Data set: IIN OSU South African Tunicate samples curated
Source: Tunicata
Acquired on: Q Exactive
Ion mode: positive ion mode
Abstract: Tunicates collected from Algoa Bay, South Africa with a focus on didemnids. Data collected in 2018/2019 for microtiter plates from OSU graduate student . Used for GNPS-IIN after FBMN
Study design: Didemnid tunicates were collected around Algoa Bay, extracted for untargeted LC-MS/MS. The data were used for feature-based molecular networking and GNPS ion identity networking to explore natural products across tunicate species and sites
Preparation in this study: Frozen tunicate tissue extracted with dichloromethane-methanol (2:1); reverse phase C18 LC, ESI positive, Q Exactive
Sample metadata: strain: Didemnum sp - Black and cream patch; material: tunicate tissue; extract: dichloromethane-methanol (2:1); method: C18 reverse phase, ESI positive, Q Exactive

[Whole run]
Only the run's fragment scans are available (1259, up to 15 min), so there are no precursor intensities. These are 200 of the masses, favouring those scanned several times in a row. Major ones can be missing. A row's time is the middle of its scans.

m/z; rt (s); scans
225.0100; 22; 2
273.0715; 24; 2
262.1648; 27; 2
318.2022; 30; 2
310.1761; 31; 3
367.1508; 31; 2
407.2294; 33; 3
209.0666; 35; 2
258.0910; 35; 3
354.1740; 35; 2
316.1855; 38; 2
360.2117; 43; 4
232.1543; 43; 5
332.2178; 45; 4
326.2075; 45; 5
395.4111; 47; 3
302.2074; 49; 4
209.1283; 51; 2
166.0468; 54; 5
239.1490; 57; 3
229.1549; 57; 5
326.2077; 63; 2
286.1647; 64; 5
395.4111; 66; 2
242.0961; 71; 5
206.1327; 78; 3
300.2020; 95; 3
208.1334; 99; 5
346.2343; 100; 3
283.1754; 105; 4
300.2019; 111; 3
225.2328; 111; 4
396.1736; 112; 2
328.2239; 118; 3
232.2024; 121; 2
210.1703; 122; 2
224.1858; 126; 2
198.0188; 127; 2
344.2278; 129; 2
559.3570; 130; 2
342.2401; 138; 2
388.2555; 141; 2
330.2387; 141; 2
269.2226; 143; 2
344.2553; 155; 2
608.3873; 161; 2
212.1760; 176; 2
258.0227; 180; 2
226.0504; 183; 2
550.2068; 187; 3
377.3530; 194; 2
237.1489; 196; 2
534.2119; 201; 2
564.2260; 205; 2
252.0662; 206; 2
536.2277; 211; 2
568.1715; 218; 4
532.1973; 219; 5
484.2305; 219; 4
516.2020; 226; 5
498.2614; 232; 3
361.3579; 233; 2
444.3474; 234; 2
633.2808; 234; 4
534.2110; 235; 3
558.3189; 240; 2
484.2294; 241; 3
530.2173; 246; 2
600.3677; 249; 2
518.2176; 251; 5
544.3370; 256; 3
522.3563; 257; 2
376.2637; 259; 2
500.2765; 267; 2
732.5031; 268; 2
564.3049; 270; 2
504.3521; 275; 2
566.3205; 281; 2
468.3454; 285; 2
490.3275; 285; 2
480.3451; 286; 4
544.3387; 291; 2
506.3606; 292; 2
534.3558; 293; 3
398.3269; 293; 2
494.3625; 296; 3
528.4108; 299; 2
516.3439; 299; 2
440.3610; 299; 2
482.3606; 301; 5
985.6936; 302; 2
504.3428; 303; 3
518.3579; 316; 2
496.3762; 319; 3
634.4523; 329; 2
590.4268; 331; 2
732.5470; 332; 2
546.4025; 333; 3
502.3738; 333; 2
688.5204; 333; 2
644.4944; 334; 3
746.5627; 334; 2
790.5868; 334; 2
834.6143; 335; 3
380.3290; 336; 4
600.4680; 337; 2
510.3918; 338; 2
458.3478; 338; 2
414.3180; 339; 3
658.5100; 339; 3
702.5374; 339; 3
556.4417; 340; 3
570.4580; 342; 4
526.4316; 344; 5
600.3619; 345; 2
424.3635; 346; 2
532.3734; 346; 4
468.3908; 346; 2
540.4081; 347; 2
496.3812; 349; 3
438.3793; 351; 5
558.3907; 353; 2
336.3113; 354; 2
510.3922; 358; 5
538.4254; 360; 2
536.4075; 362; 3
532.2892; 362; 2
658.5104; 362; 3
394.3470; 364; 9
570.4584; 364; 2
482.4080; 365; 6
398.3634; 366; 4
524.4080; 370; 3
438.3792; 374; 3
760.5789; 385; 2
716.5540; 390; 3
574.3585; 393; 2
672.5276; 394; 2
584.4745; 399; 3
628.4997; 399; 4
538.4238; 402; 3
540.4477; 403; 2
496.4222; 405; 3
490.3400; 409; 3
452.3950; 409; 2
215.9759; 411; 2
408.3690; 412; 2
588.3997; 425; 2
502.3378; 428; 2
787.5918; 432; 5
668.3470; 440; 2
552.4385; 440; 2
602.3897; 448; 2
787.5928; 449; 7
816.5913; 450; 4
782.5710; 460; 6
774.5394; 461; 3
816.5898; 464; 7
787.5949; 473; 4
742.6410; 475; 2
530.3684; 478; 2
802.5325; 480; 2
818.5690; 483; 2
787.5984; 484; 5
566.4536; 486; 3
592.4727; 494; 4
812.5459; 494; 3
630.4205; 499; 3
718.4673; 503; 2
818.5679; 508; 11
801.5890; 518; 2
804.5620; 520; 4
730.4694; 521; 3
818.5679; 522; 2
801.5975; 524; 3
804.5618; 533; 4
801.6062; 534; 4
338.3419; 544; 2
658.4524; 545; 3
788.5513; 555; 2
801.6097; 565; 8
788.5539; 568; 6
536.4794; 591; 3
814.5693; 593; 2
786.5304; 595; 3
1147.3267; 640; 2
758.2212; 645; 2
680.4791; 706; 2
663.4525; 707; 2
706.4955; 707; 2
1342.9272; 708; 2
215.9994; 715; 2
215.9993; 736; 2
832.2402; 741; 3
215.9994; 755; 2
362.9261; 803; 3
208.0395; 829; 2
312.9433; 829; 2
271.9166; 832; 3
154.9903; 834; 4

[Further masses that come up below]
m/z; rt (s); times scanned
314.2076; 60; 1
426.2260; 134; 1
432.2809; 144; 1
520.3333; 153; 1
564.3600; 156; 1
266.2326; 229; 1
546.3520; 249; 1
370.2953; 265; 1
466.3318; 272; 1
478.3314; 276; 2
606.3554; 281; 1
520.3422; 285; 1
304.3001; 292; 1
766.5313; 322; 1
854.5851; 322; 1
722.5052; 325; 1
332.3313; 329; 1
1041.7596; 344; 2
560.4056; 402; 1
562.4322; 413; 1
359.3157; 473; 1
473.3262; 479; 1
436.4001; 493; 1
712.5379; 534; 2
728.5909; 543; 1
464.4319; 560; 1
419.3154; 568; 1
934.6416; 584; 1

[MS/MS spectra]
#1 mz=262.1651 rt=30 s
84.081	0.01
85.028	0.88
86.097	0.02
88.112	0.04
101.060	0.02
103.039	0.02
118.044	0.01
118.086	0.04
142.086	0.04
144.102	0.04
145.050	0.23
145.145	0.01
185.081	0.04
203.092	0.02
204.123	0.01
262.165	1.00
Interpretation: Lipid: CAR 5:0;O (C12H23NO5, [M+H]+).
Peaks:
  m/z 85.028 C4H5O2+
  m/z 88.112 C5H14N+
  m/z 118.086 C5H12NO2+
  m/z 142.086 C7H12NO2+
  m/z 144.102 C7H14NO2+
  m/z 145.050 C6H9O4+
  m/z 185.081 C9H13O4+
  m/z 262.165 precursor

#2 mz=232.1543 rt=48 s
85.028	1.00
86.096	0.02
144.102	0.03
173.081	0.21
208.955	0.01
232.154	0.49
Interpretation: CAR 4:0, C11H21NO4, [M+H]+; acylcarnitine by its class-specific fragments.
Peaks:
  m/z 85.028 C4H5O2+
  m/z 173.081 C8H13O4+
  m/z 232.154 precursor

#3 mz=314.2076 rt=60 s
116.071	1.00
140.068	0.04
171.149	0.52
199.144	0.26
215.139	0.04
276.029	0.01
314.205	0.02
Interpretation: [M+H]+ of C15H27N3O4; a weak lead is Val-Val-Pro, CC(C)C(N)C(=O)NC(C(=O)N1CCCC1C(=O)O)C(C)C or something close to it. Estimated probability 0.68.
Peaks:
  m/z 116.071 C5H10NO2+
  m/z 171.149 C9H19N2O+
  m/z 199.144 C10H19N2O2+
  m/z 314.205 precursor

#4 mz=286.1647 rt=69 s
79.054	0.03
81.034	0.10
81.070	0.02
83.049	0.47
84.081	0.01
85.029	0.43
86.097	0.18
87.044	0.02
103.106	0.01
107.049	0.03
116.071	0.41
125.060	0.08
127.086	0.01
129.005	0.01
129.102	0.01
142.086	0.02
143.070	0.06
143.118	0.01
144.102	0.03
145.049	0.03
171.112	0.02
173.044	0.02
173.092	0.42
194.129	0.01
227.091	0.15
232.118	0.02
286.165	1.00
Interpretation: Level 3: CAR 7:2;O | C14H23NO5 | [M+H]+. The places of the oxygens and of any double bond are not determined.
Peaks:
  m/z 79.054 C6H7+
  m/z 81.034 C5H5O+
  m/z 81.070 C6H9+
  m/z 83.049 C5H7O+
  m/z 85.029 C4H5O2+
  m/z 86.097 C5H12N+
  m/z 87.044 C4H7O2+
  m/z 107.049 C7H7O+
  m/z 116.071 C5H10NO2+
  m/z 125.060 C7H9O2+
  m/z 142.086 C7H12NO2+
  m/z 143.070 C7H11O3+
  m/z 144.102 C7H14NO2+
  m/z 145.049 C6H9O4+
  m/z 173.044 C7H9O5+
  m/z 227.091 C11H15O5+
  m/z 232.118 C10H18NO5+
  m/z 286.165 precursor

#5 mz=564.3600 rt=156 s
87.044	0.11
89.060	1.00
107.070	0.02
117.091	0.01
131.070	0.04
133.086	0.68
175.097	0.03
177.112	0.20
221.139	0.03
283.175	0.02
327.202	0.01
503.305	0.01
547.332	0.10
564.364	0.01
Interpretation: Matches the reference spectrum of dodecaethylene glycol. Formula C24H50O13, ion [M+NH4]+, structure OCCOCCOCCOCCOCCOCCOCCOCCOCCOCCOCCOCCO.
Peaks:
  m/z 87.044 C4H7O2+
  m/z 89.060 C4H9O2+ from *CCOCCO
  m/z 117.091 C6H13O2+
  m/z 131.070 C6H11O3+
  m/z 133.086 C6H13O3+ from *CCOCCOCCO
  m/z 175.097 C8H15O4+
  m/z 177.112 C8H17O4+ from *CCOCCOCCOCCO
  m/z 221.139 C10H21O5+ from *CCOCCOCCOCCOCCO
  m/z 503.305 C22H47O12+ from *OCCOCCOCCOCCOCCOCCOCCOCCOCCOCCOCCO
  m/z 547.332 C24H51O13+
  m/z 564.364 precursor

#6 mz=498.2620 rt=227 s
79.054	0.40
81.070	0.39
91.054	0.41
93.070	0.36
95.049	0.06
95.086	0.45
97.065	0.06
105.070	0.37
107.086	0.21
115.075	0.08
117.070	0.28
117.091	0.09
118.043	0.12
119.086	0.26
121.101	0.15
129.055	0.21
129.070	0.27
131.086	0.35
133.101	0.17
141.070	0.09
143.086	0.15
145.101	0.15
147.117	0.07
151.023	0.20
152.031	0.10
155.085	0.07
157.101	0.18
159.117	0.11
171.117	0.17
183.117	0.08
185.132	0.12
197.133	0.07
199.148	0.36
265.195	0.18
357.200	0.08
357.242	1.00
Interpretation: LPE 20:6, C25H40NO7P, [M+H]+; lysophosphatidylethanolamine by its class-specific fragments.
Peaks:
  m/z 79.054 C6H7+
  m/z 81.070 C6H9+
  m/z 91.054 C7H7+
  m/z 93.070 C7H9+
  m/z 95.049 C6H7O+
  m/z 95.086 C7H11+
  m/z 97.065 C6H9O+
  m/z 105.070 C8H9+
  m/z 107.086 C8H11+
  m/z 115.075 C6H11O2+
  m/z 117.070 C9H9+
  m/z 117.091 C6H13O2+
  m/z 119.086 C9H11+
  m/z 121.101 C9H13+
  m/z 129.055 C6H9O3+
  m/z 129.070 C10H9+
  m/z 131.086 C10H11+
  m/z 133.101 C10H13+
  m/z 141.070 C11H9+
  m/z 143.086 C11H11+
  m/z 145.101 C11H13+
  m/z 147.117 C11H15+
  m/z 155.085 C12H11+
  m/z 157.101 C12H13+
  m/z 159.117 C12H15+
  m/z 171.117 C13H15+
  m/z 183.117 C14H15+
  m/z 185.132 C14H17+
  m/z 197.133 C15H17+
  m/z 199.148 C15H19+
  m/z 265.195 C20H25+
  m/z 357.242 C23H33O3+

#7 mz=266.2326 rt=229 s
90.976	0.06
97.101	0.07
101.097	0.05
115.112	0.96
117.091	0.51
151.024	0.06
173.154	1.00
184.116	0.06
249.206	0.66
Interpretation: Likely Tri(propylene glycol) butyl ether, CCCCOCC(C)OCC(C)OCC(C)O (C13H28O4, [M+NH4]+). Estimated probability 0.71. Class: Organooxygen compounds.
Peaks:
  m/z 97.101 C7H13+
  m/z 101.097 C6H13O+
  m/z 115.112 C7H15O+ from *C(C)COCCCC
  m/z 117.091 C6H13O2+ from *CC(C)OCC(C)O
  m/z 173.154 C10H21O2+ from *C(C)COC(C)COCCCC
  m/z 249.206 C13H29O4+
Chance of each structure for C13H28O4 [M+NH4]+:
  Tri(propylene glycol) butyl ether, CCCCOCC(C)OCC(C)OCC(C)O 0.71
  3-[3-(3-butoxypropoxy)propoxy]propan-1-ol, CCCCOCCCOCCCOCCCO 0.08
  none of these 0.21

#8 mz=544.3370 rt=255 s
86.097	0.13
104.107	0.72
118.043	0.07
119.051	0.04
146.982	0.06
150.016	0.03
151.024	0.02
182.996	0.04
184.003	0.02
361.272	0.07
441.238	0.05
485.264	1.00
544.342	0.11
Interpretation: LPC 18:1, C26H52NO7P, [M+Na]+ (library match). Double-bond position and branching are not determined.
Peaks:
  m/z 86.097 C5H12N+
  m/z 104.107 C5H14NO+
  m/z 146.982 C2H5NaO4P+
  m/z 441.238 C21H39NaO6P+
  m/z 485.264 C23H43NaO7P+
  m/z 544.342 precursor

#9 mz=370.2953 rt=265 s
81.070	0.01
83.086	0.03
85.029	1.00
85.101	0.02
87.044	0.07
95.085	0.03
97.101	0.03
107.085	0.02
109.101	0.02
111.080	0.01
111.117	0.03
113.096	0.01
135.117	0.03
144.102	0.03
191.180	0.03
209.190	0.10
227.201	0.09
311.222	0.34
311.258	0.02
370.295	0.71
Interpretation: Fragments are those of a acylcarnitine. Mass fits CAR 14:1, C21H39NO4, as [M+H]+.
Peaks:
  m/z 85.029 C4H5O2+
  m/z 87.044 C4H7O2+
  m/z 209.190 C14H25O+
  m/z 227.201 C14H27O2+
  m/z 311.222 C18H31O4+
  m/z 370.295 precursor

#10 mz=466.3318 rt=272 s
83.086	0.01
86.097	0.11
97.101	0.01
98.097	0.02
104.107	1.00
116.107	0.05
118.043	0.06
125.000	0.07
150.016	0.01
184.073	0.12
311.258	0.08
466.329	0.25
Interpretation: A weak lead: LPC O-15:1, C23H48NO6P, [M+H]+. Estimated probability 0.66.
Peaks:
  m/z 86.097 C5H12N+
  m/z 104.107 C5H14NO+
  m/z 116.107 C6H14NO+
  m/z 125.000 C2H6O4P+
  m/z 184.073 C5H15NO4P+
  m/z 311.258 C19H35O3+
  m/z 466.329 precursor

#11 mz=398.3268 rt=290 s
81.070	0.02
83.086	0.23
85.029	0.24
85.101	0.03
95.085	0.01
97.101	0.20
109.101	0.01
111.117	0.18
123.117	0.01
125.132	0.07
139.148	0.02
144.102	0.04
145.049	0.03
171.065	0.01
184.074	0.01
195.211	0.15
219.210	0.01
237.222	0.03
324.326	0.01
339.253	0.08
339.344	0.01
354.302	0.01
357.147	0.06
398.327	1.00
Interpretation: [M+H]+ of CAR 16:1, C23H43NO4 (rule-based lipid annotation).
Peaks:
  m/z 81.070 C6H9+
  m/z 83.086 C6H11+
  m/z 85.029 C4H5O2+
  m/z 85.101 C6H13+
  m/z 97.101 C7H13+
  m/z 111.117 C8H15+
  m/z 125.132 C9H17+
  m/z 139.148 C10H19+
  m/z 144.102 C7H14NO2+
  m/z 145.049 C6H9O4+
  m/z 171.065 C8H11O4+
  m/z 195.211 C14H27+
  m/z 219.210 C16H27+
  m/z 237.222 C16H29O+
  m/z 339.253 C20H35O4+
  m/z 398.327 precursor

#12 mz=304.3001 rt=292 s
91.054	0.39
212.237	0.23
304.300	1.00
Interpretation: Benzododecinium, CCCCCCCCCCCC[N+](C)(C)Cc1ccccc1 or a close isomer (C21H38N, [M]+). Estimated probability 0.97.
Peaks:
  m/z 91.054 C7H7+
  m/z 212.237 C14H30N+
  m/z 304.300 precursor

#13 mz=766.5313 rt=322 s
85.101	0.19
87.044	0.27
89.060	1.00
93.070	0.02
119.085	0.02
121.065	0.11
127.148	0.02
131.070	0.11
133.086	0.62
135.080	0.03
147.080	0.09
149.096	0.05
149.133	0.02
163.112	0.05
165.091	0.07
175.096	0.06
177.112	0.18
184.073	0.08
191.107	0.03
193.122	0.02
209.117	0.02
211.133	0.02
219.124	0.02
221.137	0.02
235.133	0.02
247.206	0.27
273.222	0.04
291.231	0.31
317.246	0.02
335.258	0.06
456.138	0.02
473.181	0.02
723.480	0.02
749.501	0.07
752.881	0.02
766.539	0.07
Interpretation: [M+NH4]+ of C39H72O13; a weak lead is CCCCCCCCCc1ccc(OCCOCCOCCOCCOCCOCCOCCOCCOCCOCCOCCOCCO)cc1 or something close to it. Estimated probability 0.52.
Peaks:
  m/z 85.101 C6H13+
  m/z 87.044 C4H7O2+
  m/z 89.060 C4H9O2+
  m/z 121.065 C8H9O+
  m/z 131.070 C6H11O3+
  m/z 133.086 C6H13O3+
  m/z 147.080 C10H11O+
  m/z 149.096 C10H13O+
  m/z 163.112 C11H15O+
  m/z 165.091 C10H13O2+
  m/z 175.096 C8H15O4+
  m/z 177.112 C8H17O4+
  m/z 247.206 C17H27O+
  m/z 273.222 C19H29O+
  m/z 291.231 C19H31O2+
  m/z 335.258 C21H35O3+
  m/z 749.501 C39H73O13+
  m/z 766.539 precursor
Chance of each structure for C39H72O13 [M+NH4]+:
  CCCCCCCCCc1ccc(OCCOCCOCCOCCOCCOCCOCCOCCOCCOCCOCCOCCO)cc1 0.33
  CCCCCCC(C)(C)c1ccc(OCCOCCOCCOCCOCCOCCOCCOCCOCCOCCOCCOCCO)cc1 0.04
  none of these 0.63

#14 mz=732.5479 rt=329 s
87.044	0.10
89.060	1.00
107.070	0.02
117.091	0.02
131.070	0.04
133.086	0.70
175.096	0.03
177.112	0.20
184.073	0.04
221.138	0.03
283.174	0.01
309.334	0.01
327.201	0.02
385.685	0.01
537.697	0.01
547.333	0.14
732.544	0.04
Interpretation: [M+NH4]+ of C36H74O13; a weak lead is CCCCCCCCCCCCOCCOCCOCCOCCOCCOCCOCCOCCOCCOCCOCCOCCO or something close to it. Estimated probability 0.59.
Peaks:
  m/z 87.044 C4H7O2+
  m/z 89.060 C4H9O2+
  m/z 131.070 C6H11O3+
  m/z 133.086 C6H13O3+
  m/z 177.112 C8H17O4+
  m/z 547.333 C24H51O13+
  m/z 732.544 precursor

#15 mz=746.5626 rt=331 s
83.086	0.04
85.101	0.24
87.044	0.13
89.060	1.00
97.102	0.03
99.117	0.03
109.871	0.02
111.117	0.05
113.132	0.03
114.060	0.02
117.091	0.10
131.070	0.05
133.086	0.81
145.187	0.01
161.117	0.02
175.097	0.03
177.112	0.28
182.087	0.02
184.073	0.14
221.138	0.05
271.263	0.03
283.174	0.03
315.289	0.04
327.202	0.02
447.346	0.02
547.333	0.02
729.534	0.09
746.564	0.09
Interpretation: [M+NH4]+ of C37H76O13; a weak lead is CCCCCCCCCCCCCOCCOCCOCCOCCOCCOCCOCCOCCOCCOCCOCCOCCO or something close to it. Estimated probability 0.50.
Peaks:
  m/z 85.101 C6H13+
  m/z 87.044 C4H7O2+
  m/z 89.060 C4H9O2+
  m/z 111.117 C8H15+
  m/z 117.091 C6H13O2+
  m/z 131.070 C6H11O3+
  m/z 133.086 C6H13O3+
  m/z 177.112 C8H17O4+
  m/z 221.138 C10H21O5+
  m/z 729.534 C37H77O13+
  m/z 746.564 precursor
Chance of each structure for C37H76O13 [M+NH4]+:
  CCCCCCCCCCCCCOCCOCCOCCOCCOCCOCCOCCOCCOCCOCCOCCOCCO 0.37
  CC(C)CCCCCCCCCCOCCOCCOCCOCCOCCOCCOCCOCCOCCOCCOCCOCCO 0.04
  none of these 0.59

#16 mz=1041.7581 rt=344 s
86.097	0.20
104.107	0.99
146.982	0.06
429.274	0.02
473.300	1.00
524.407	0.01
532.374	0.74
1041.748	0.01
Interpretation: Likely the lipid LPC O-18:0 (C26H56NO6P, [2M+Na]+). This ion alone may not settle the call. Estimated probability 0.78.
Peaks:
  m/z 86.097 C5H12N+
  m/z 104.107 C5H14NO+
  m/z 1041.748 precursor

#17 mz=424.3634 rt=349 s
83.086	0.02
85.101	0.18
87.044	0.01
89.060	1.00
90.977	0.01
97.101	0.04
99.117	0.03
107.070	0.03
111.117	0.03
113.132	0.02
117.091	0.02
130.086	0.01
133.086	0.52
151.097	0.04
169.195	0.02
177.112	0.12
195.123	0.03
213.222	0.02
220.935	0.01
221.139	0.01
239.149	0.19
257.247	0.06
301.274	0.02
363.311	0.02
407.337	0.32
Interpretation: [M+NH4]+ of C22H46O6; probably Laureth-5, CCCCCCCCCCCCOCCOCCOCCOCCOCCO or a near isomer. Estimated probability 0.82. Class: Organooxygen compounds.
Peaks:
  m/z 85.101 C6H13+
  m/z 151.097 C6H15O4+
  m/z 239.149 C10H23O6+
  m/z 407.337 C22H47O6+

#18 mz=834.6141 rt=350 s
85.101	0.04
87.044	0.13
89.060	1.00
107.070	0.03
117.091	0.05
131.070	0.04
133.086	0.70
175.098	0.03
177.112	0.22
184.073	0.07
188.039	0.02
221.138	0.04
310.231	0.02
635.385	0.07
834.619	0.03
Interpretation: [M+NH4]+ of C41H84O15; a weak lead is CCCCCCCCCCCCCOCCOCCOCCOCCOCCOCCOCCOCCOCCOCCOCCOCCOCCOCCO or something close to it. Estimated probability 0.67.
Peaks:
  m/z 85.101 C6H13+
  m/z 87.044 C4H7O2+
  m/z 89.060 C4H9O2+
  m/z 117.091 C6H13O2+
  m/z 131.070 C6H11O3+
  m/z 133.086 C6H13O3+
  m/z 177.112 C8H17O4+
  m/z 221.138 C10H21O5+
  m/z 635.385 C28H59O15+
  m/z 834.619 precursor

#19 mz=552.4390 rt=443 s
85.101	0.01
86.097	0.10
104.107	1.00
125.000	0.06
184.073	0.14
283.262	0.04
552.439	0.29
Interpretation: A weak lead: LPC O-21:0, C29H62NO6P, [M+H]+. Estimated probability 0.69.
Peaks:
  m/z 86.097 C5H12N+
  m/z 104.107 C5H14NO+
  m/z 125.000 C2H6O4P+
  m/z 184.073 C5H15NO4P+
  m/z 552.439 precursor

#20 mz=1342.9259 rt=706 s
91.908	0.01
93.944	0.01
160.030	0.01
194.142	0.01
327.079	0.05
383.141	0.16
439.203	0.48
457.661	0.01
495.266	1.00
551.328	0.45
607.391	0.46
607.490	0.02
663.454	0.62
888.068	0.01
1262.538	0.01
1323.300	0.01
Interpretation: Likely Tris(2,4-di-tert-butylphenyl)phosphate, CC(C)(C)c1ccc(OP(=O)(Oc2ccc(C(C)(C)C)cc2C(C)(C)C)Oc2ccc(C(C)(C)C)cc2C(C)(C)C)c(C(C)(C)C)c1 (C42H63O4P, [2M+NH4]+). This ion alone may not settle the call. Estimated probability 0.74.
Peaks:
  m/z 327.079 C18H16O4P+

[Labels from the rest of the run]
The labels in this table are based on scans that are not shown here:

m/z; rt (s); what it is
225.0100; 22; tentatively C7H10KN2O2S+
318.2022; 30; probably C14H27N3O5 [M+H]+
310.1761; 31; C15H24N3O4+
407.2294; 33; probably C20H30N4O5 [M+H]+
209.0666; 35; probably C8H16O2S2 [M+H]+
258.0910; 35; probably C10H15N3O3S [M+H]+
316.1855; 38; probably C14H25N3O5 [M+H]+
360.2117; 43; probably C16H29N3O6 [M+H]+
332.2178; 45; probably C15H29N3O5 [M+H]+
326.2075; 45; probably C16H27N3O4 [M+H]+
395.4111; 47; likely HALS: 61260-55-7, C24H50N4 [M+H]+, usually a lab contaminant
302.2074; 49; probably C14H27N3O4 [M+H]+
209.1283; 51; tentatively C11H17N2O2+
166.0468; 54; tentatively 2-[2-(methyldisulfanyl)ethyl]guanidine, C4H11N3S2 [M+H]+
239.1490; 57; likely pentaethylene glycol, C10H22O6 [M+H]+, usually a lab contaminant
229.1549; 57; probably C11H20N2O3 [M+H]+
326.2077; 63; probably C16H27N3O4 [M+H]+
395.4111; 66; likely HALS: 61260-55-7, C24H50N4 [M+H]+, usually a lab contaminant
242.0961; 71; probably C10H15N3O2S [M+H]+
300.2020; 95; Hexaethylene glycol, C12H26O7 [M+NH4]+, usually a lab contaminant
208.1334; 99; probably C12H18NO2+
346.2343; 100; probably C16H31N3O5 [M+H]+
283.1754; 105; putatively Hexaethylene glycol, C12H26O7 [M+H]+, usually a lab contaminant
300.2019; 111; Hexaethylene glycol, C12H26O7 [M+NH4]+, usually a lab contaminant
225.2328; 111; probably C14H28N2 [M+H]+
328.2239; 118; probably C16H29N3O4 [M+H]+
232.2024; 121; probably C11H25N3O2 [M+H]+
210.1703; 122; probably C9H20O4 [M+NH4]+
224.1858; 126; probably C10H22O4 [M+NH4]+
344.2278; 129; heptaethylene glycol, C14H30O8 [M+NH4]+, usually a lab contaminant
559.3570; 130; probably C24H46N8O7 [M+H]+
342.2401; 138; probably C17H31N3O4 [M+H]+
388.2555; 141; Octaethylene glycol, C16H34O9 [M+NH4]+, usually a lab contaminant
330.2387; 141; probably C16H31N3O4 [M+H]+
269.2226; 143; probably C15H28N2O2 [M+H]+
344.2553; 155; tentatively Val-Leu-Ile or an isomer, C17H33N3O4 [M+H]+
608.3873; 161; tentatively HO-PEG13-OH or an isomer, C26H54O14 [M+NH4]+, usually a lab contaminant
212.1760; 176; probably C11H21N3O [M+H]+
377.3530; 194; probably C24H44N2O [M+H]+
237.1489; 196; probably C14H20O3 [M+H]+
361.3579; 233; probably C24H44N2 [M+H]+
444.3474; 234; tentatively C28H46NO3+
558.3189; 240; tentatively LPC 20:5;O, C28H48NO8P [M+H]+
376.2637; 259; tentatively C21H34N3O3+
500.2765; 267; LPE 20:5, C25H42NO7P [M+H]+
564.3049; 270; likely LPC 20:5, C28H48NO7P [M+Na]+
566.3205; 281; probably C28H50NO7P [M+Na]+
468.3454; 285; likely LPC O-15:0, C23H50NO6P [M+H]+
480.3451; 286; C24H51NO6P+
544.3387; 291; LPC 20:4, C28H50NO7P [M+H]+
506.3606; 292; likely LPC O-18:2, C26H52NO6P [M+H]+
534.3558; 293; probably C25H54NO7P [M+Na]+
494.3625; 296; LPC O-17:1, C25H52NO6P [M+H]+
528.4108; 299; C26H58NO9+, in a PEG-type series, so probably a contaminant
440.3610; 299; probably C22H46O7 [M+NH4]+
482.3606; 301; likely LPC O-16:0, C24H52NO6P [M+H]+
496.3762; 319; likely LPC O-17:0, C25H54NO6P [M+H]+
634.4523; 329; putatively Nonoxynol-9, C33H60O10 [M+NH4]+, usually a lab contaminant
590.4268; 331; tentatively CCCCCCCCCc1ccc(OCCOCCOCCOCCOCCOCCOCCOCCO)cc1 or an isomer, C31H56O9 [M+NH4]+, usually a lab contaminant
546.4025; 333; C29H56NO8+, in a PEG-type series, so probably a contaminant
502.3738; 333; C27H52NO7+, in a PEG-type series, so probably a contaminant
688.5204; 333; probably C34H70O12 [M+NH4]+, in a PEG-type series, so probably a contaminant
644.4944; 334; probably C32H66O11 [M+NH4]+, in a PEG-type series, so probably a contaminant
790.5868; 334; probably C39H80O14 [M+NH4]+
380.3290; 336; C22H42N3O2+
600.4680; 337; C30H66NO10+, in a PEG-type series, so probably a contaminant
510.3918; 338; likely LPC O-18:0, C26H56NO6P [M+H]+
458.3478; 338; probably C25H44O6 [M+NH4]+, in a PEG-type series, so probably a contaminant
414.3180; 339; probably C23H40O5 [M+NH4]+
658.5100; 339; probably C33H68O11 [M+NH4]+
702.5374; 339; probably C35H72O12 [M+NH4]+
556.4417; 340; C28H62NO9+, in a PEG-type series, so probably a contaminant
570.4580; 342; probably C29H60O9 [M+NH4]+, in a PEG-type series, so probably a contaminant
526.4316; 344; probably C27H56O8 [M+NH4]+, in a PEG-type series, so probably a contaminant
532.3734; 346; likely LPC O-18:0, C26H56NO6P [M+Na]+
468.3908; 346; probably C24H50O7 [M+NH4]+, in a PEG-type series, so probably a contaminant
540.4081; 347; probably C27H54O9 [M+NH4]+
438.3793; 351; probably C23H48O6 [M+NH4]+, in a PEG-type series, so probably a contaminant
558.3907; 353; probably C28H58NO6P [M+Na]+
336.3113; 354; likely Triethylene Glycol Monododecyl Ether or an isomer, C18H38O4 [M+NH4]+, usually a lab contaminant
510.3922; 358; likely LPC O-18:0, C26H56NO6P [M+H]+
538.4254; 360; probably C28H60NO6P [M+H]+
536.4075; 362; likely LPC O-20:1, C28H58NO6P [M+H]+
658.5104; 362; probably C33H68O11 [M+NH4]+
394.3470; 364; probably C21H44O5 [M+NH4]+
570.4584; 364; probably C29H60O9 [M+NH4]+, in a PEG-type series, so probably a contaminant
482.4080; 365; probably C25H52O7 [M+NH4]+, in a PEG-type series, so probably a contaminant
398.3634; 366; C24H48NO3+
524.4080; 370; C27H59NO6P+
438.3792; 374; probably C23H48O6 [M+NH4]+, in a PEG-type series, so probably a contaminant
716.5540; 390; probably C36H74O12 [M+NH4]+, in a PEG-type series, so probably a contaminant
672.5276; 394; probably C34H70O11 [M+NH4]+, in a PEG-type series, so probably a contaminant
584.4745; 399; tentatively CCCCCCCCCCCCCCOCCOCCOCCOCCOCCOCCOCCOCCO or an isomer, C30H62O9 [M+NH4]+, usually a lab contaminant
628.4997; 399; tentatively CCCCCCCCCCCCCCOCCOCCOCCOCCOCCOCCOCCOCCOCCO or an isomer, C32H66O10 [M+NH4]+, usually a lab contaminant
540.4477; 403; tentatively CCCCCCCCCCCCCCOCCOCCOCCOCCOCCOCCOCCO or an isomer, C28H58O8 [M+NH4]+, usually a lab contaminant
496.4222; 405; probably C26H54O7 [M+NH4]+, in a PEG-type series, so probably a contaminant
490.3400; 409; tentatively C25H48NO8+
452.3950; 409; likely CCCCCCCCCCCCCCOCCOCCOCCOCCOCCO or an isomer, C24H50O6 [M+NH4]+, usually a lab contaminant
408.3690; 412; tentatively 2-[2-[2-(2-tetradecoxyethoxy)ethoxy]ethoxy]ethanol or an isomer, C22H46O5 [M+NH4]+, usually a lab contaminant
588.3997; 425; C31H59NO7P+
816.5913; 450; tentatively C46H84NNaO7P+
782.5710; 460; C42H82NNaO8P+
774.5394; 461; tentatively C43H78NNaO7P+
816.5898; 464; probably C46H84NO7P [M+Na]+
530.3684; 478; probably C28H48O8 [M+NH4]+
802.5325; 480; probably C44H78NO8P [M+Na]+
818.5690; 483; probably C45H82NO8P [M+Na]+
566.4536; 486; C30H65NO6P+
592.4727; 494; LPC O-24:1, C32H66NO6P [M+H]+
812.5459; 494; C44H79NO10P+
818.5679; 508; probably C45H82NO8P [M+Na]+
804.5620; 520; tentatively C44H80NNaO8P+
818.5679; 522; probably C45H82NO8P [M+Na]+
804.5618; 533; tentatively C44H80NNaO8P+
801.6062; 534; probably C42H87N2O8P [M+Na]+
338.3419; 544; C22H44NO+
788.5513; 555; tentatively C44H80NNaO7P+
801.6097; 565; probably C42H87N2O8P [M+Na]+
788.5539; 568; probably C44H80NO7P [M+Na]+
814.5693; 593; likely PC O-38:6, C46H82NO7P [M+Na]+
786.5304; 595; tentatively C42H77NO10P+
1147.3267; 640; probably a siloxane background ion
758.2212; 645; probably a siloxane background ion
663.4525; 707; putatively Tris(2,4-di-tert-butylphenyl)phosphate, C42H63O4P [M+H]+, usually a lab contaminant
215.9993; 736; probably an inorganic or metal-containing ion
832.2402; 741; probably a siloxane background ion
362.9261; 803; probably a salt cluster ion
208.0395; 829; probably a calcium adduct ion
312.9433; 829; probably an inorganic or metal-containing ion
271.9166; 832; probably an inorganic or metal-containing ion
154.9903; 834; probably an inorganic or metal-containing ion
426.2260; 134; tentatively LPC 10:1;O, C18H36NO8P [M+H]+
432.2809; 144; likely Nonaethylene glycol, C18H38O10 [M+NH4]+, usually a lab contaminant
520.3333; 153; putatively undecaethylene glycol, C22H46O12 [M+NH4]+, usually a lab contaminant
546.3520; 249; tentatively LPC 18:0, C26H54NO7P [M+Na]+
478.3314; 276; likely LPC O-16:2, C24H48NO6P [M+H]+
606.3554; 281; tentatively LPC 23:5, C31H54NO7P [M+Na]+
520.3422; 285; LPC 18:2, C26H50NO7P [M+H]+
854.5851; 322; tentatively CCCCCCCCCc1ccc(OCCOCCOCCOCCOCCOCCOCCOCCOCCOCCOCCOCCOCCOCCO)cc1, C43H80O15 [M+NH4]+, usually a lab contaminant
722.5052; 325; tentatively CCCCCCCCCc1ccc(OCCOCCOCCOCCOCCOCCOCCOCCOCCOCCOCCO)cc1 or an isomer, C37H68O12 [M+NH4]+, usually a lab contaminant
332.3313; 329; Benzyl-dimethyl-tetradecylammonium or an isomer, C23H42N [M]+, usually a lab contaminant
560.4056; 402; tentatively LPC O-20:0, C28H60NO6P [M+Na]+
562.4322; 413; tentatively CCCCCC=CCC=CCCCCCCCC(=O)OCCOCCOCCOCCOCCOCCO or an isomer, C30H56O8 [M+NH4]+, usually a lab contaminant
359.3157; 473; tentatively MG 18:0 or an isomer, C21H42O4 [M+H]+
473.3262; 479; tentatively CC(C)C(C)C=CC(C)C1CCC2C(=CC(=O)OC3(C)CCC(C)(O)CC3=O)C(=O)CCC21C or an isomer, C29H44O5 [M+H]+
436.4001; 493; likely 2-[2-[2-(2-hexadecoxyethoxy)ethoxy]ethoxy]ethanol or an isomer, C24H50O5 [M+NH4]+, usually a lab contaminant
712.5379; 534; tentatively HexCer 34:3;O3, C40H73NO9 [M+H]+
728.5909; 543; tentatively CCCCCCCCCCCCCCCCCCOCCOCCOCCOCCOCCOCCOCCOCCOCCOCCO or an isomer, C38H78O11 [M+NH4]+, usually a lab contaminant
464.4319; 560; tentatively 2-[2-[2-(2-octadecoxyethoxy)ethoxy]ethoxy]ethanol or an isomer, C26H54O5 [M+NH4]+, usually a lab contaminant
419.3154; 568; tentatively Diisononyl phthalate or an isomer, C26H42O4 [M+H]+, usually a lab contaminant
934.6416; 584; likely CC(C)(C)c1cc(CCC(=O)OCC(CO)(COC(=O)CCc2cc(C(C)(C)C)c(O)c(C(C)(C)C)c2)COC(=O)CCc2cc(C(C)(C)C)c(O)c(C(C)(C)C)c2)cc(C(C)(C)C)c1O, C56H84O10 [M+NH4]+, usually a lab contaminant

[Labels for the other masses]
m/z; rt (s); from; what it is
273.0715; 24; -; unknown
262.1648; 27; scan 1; CAR 5:0;O, C12H23NO5 [M+H]+
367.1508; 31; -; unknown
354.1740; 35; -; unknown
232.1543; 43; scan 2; CAR 4:0, C11H21NO4 [M+H]+
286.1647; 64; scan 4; CAR 7:2;O, C14H23NO5 [M+H]+
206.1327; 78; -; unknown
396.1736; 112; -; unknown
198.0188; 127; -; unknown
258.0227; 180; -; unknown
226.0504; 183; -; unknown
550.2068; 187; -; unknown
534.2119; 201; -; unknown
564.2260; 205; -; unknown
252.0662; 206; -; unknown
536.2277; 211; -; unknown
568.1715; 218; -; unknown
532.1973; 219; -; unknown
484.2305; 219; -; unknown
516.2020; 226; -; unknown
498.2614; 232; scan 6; LPE 20:6, C25H40NO7P [M+H]+
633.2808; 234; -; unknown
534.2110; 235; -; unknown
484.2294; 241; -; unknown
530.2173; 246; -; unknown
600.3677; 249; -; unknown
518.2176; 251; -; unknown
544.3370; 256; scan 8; putatively LPC 18:1, C26H52NO7P [M+Na]+
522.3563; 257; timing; probably [M+H]+ of the molecule that gives 544.3370 (putatively LPC 18:1)
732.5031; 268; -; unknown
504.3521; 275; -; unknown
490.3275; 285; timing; probably [M+Na]+ of the molecule that gives 468.3454 (likely LPC O-15:0)
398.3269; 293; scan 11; CAR 16:1, C23H43NO4 [M+H]+
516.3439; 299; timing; probably [M+Na]+ of the molecule that gives 494.3625 (LPC O-17:1)
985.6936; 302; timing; probably [2M+Na]+ of the molecule that gives 482.3606 (likely LPC O-16:0)
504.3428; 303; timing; probably [M+Na]+ of the molecule that gives 482.3606 (likely LPC O-16:0)
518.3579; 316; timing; probably [M+Na]+ of the molecule that gives 496.3762 (likely LPC O-17:0)
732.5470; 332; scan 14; tentatively CCCCCCCCCCCCOCCOCCOCCOCCOCCOCCOCCOCCOCCOCCOCCOCCO or an isomer, C36H74O13 [M+NH4]+, usually a lab contaminant
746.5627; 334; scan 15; tentatively CCCCCCCCCCCCCOCCOCCOCCOCCOCCOCCOCCOCCOCCOCCOCCOCCO or an isomer, C37H76O13 [M+NH4]+, usually a lab contaminant
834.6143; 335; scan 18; tentatively CCCCCCCCCCCCCOCCOCCOCCOCCOCCOCCOCCOCCOCCOCCOCCOCCOCCOCCO or an isomer, C41H84O15 [M+NH4]+, usually a lab contaminant
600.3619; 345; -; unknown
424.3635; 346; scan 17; likely Laureth-5 or an isomer, C22H46O6 [M+NH4]+, usually a lab contaminant
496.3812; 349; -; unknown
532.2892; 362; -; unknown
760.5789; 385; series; likely a PEG-type polymer or detergent, in a series 44.026 Da apart in neutral mass
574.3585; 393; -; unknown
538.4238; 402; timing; probably [M+H]+ of the molecule that gives 560.4056 (tentatively LPC O-20:0)
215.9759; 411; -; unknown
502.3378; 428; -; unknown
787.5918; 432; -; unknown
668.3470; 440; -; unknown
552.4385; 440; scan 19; tentatively LPC O-21:0, C29H62NO6P [M+H]+
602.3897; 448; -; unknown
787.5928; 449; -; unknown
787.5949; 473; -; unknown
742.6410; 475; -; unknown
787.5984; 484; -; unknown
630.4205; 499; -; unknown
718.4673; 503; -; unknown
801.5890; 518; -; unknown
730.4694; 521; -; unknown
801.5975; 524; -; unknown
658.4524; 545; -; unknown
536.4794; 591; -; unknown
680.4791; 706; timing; probably [M+NH4]+ of the molecule that gives 663.4525 (putatively Tris(2,4-di-tert-butylphenyl)phosphate), usually a lab contaminant
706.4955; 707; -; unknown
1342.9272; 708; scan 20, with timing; probably [2M+NH4]+ of the molecule that gives 663.4525 (putatively Tris(2,4-di-tert-butylphenyl)phosphate), usually a lab contaminant
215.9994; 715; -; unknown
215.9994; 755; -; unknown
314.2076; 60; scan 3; tentatively Val-Val-Pro or an isomer, C15H27N3O4 [M+H]+
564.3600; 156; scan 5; putatively dodecaethylene glycol, C24H50O13 [M+NH4]+, usually a lab contaminant
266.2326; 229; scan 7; likely Tri(propylene glycol) butyl ether, C13H28O4 [M+NH4]+, usually a lab contaminant
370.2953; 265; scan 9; CAR 14:1, C21H39NO4 [M+H]+
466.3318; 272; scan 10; tentatively LPC O-15:1, C23H48NO6P [M+H]+
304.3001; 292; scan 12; Benzododecinium or an isomer, C21H38N [M]+, usually a lab contaminant
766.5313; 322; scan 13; tentatively CCCCCCCCCc1ccc(OCCOCCOCCOCCOCCOCCOCCOCCOCCOCCOCCOCCO)cc1 or an isomer, C39H72O13 [M+NH4]+, usually a lab contaminant
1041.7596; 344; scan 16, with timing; probably [2M+Na]+ of the molecule that gives 532.3734 (likely LPC O-18:0)

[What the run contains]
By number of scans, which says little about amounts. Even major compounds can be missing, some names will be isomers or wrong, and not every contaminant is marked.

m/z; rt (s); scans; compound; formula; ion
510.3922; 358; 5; likely LPC O-18:0; C26H56NO6P; [M+H]+
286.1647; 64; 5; CAR 7:2;O; C14H23NO5; [M+H]+
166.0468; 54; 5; tentatively 2-[2-(methyldisulfanyl)ethyl]guanidine; C4H11N3S2; [M+H]+
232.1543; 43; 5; CAR 4:0; C11H21NO4; [M+H]+
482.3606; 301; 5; likely LPC O-16:0; C24H52NO6P; [M+H]+
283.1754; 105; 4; putatively Hexaethylene glycol, usually a lab contaminant; C12H26O7; [M+H]+
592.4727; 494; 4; LPC O-24:1; C32H66NO6P; [M+H]+
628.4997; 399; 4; tentatively CCCCCCCCCCCCCCOCCOCCOCCOCCOCCOCCOCCOCCOCCO or an isomer, usually a lab contaminant; C32H66O10; [M+NH4]+
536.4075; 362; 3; likely LPC O-20:1; C28H58NO6P; [M+H]+
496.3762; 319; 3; likely LPC O-17:0; C25H54NO6P; [M+H]+
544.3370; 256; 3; putatively LPC 18:1; C26H52NO7P; [M+Na]+
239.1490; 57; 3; likely pentaethylene glycol, usually a lab contaminant; C10H22O6; [M+H]+
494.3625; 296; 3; LPC O-17:1; C25H52NO6P; [M+H]+
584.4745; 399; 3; tentatively CCCCCCCCCCCCCCOCCOCCOCCOCCOCCOCCOCCOCCO or an isomer, usually a lab contaminant; C30H62O9; [M+NH4]+
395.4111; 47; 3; likely HALS: 61260-55-7, usually a lab contaminant; C24H50N4; [M+H]+
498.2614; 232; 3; LPE 20:6; C25H40NO7P; [M+H]+
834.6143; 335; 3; tentatively CCCCCCCCCCCCCOCCOCCOCCOCCOCCOCCOCCOCCOCCOCCOCCOCCOCCOCCO or an isomer, usually a lab contaminant; C41H84O15; [M+NH4]+
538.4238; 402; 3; tentatively LPC O-20:0; C28H60NO6P; probably [M+H]+
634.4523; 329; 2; putatively Nonoxynol-9, usually a lab contaminant; C33H60O10; [M+NH4]+
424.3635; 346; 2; likely Laureth-5 or an isomer, usually a lab contaminant; C22H46O6; [M+NH4]+
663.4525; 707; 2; putatively Tris(2,4-di-tert-butylphenyl)phosphate, usually a lab contaminant; C42H63O4P; [M+H]+
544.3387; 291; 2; LPC 20:4; C28H50NO7P; [M+H]+
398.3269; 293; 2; CAR 16:1; C23H43NO4; [M+H]+
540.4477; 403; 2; tentatively CCCCCCCCCCCCCCOCCOCCOCCOCCOCCOCCOCCO or an isomer, usually a lab contaminant; C28H58O8; [M+NH4]+
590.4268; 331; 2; tentatively CCCCCCCCCc1ccc(OCCOCCOCCOCCOCCOCCOCCOCCO)cc1 or an isomer, usually a lab contaminant; C31H56O9; [M+NH4]+
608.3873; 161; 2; tentatively HO-PEG13-OH or an isomer, usually a lab contaminant; C26H54O14; [M+NH4]+
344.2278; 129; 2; heptaethylene glycol, usually a lab contaminant; C14H30O8; [M+NH4]+
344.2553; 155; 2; tentatively Val-Leu-Ile or an isomer; C17H33N3O4; [M+H]+
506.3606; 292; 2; likely LPC O-18:2; C26H52NO6P; [M+H]+
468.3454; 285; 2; likely LPC O-15:0; C23H50NO6P; [M+H]+
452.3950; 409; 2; likely CCCCCCCCCCCCCCOCCOCCOCCOCCOCCO or an isomer, usually a lab contaminant; C24H50O6; [M+NH4]+
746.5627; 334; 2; tentatively CCCCCCCCCCCCCOCCOCCOCCOCCOCCOCCOCCOCCOCCOCCOCCOCCO or an isomer, usually a lab contaminant; C37H76O13; [M+NH4]+
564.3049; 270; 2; likely LPC 20:5; C28H48NO7P; [M+Na]+
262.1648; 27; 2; CAR 5:0;O; C12H23NO5; [M+H]+
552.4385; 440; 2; tentatively LPC O-21:0; C29H62NO6P; [M+H]+
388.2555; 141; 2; Octaethylene glycol, usually a lab contaminant; C16H34O9; [M+NH4]+
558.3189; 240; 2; tentatively LPC 20:5;O; C28H48NO8P; [M+H]+
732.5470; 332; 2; tentatively CCCCCCCCCCCCOCCOCCOCCOCCOCCOCCOCCOCCOCCOCCOCCOCCO or an isomer, usually a lab contaminant; C36H74O13; [M+NH4]+
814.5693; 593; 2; likely PC O-38:6; C46H82NO7P; [M+Na]+
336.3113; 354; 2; likely Triethylene Glycol Monododecyl Ether or an isomer, usually a lab contaminant; C18H38O4; [M+NH4]+
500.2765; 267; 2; LPE 20:5; C25H42NO7P; [M+H]+
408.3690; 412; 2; tentatively 2-[2-[2-(2-tetradecoxyethoxy)ethoxy]ethoxy]ethanol or an isomer, usually a lab contaminant; C22H46O5; [M+NH4]+
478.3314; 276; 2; likely LPC O-16:2; C24H48NO6P; [M+H]+
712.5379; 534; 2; tentatively HexCer 34:3;O3; C40H73NO9; [M+H]+
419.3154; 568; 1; tentatively Diisononyl phthalate or an isomer, usually a lab contaminant; C26H42O4; [M+H]+
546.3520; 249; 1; tentatively LPC 18:0; C26H54NO7P; [M+Na]+
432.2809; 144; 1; likely Nonaethylene glycol, usually a lab contaminant; C18H38O10; [M+NH4]+
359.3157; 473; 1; tentatively MG 18:0 or an isomer; C21H42O4; [M+H]+
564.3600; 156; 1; putatively dodecaethylene glycol, usually a lab contaminant; C24H50O13; [M+NH4]+
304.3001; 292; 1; Benzododecinium or an isomer, usually a lab contaminant; C21H38N; [M]+
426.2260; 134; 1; tentatively LPC 10:1;O; C18H36NO8P; [M+H]+
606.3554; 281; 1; tentatively LPC 23:5; C31H54NO7P; [M+Na]+
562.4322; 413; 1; tentatively CCCCCC=CCC=CCCCCCCCC(=O)OCCOCCOCCOCCOCCOCCO or an isomer, usually a lab contaminant; C30H56O8; [M+NH4]+
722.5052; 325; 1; tentatively CCCCCCCCCc1ccc(OCCOCCOCCOCCOCCOCCOCCOCCOCCOCCOCCO)cc1 or an isomer, usually a lab contaminant; C37H68O12; [M+NH4]+
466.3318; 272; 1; tentatively LPC O-15:1; C23H48NO6P; [M+H]+
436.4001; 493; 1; likely 2-[2-[2-(2-hexadecoxyethoxy)ethoxy]ethoxy]ethanol or an isomer, usually a lab contaminant; C24H50O5; [M+NH4]+
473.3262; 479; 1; tentatively CC(C)C(C)C=CC(C)C1CCC2C(=CC(=O)OC3(C)CCC(C)(O)CC3=O)C(=O)CCC21C or an isomer; C29H44O5; [M+H]+
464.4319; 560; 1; tentatively 2-[2-[2-(2-octadecoxyethoxy)ethoxy]ethoxy]ethanol or an isomer, usually a lab contaminant; C26H54O5; [M+NH4]+
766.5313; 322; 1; tentatively CCCCCCCCCc1ccc(OCCOCCOCCOCCOCCOCCOCCOCCOCCOCCOCCOCCO)cc1 or an isomer, usually a lab contaminant; C39H72O13; [M+NH4]+
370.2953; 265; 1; CAR 14:1; C21H39NO4; [M+H]+
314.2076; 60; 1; tentatively Val-Val-Pro or an isomer; C15H27N3O4; [M+H]+
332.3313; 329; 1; Benzyl-dimethyl-tetradecylammonium or an isomer, usually a lab contaminant; C23H42N; [M]+
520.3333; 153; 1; putatively undecaethylene glycol, usually a lab contaminant; C22H46O12; [M+NH4]+
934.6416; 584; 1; likely CC(C)(C)c1cc(CCC(=O)OCC(CO)(COC(=O)CCc2cc(C(C)(C)C)c(O)c(C(C)(C)C)c2)COC(=O)CCc2cc(C(C)(C)C)c(O)c(C(C)(C)C)c2)cc(C(C)(C)C)c1O, usually a lab contaminant; C56H84O10; [M+NH4]+
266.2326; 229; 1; likely Tri(propylene glycol) butyl ether, usually a lab contaminant; C13H28O4; [M+NH4]+
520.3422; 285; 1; LPC 18:2; C26H50NO7P; [M+H]+
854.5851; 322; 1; tentatively CCCCCCCCCc1ccc(OCCOCCOCCOCCOCCOCCOCCOCCOCCOCCOCCOCCOCCOCCO)cc1, usually a lab contaminant; C43H80O15; [M+NH4]+
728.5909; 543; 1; tentatively CCCCCCCCCCCCCCCCCCOCCOCCOCCOCCOCCOCCOCCOCCOCCOCCO or an isomer, usually a lab contaminant; C38H78O11; [M+NH4]+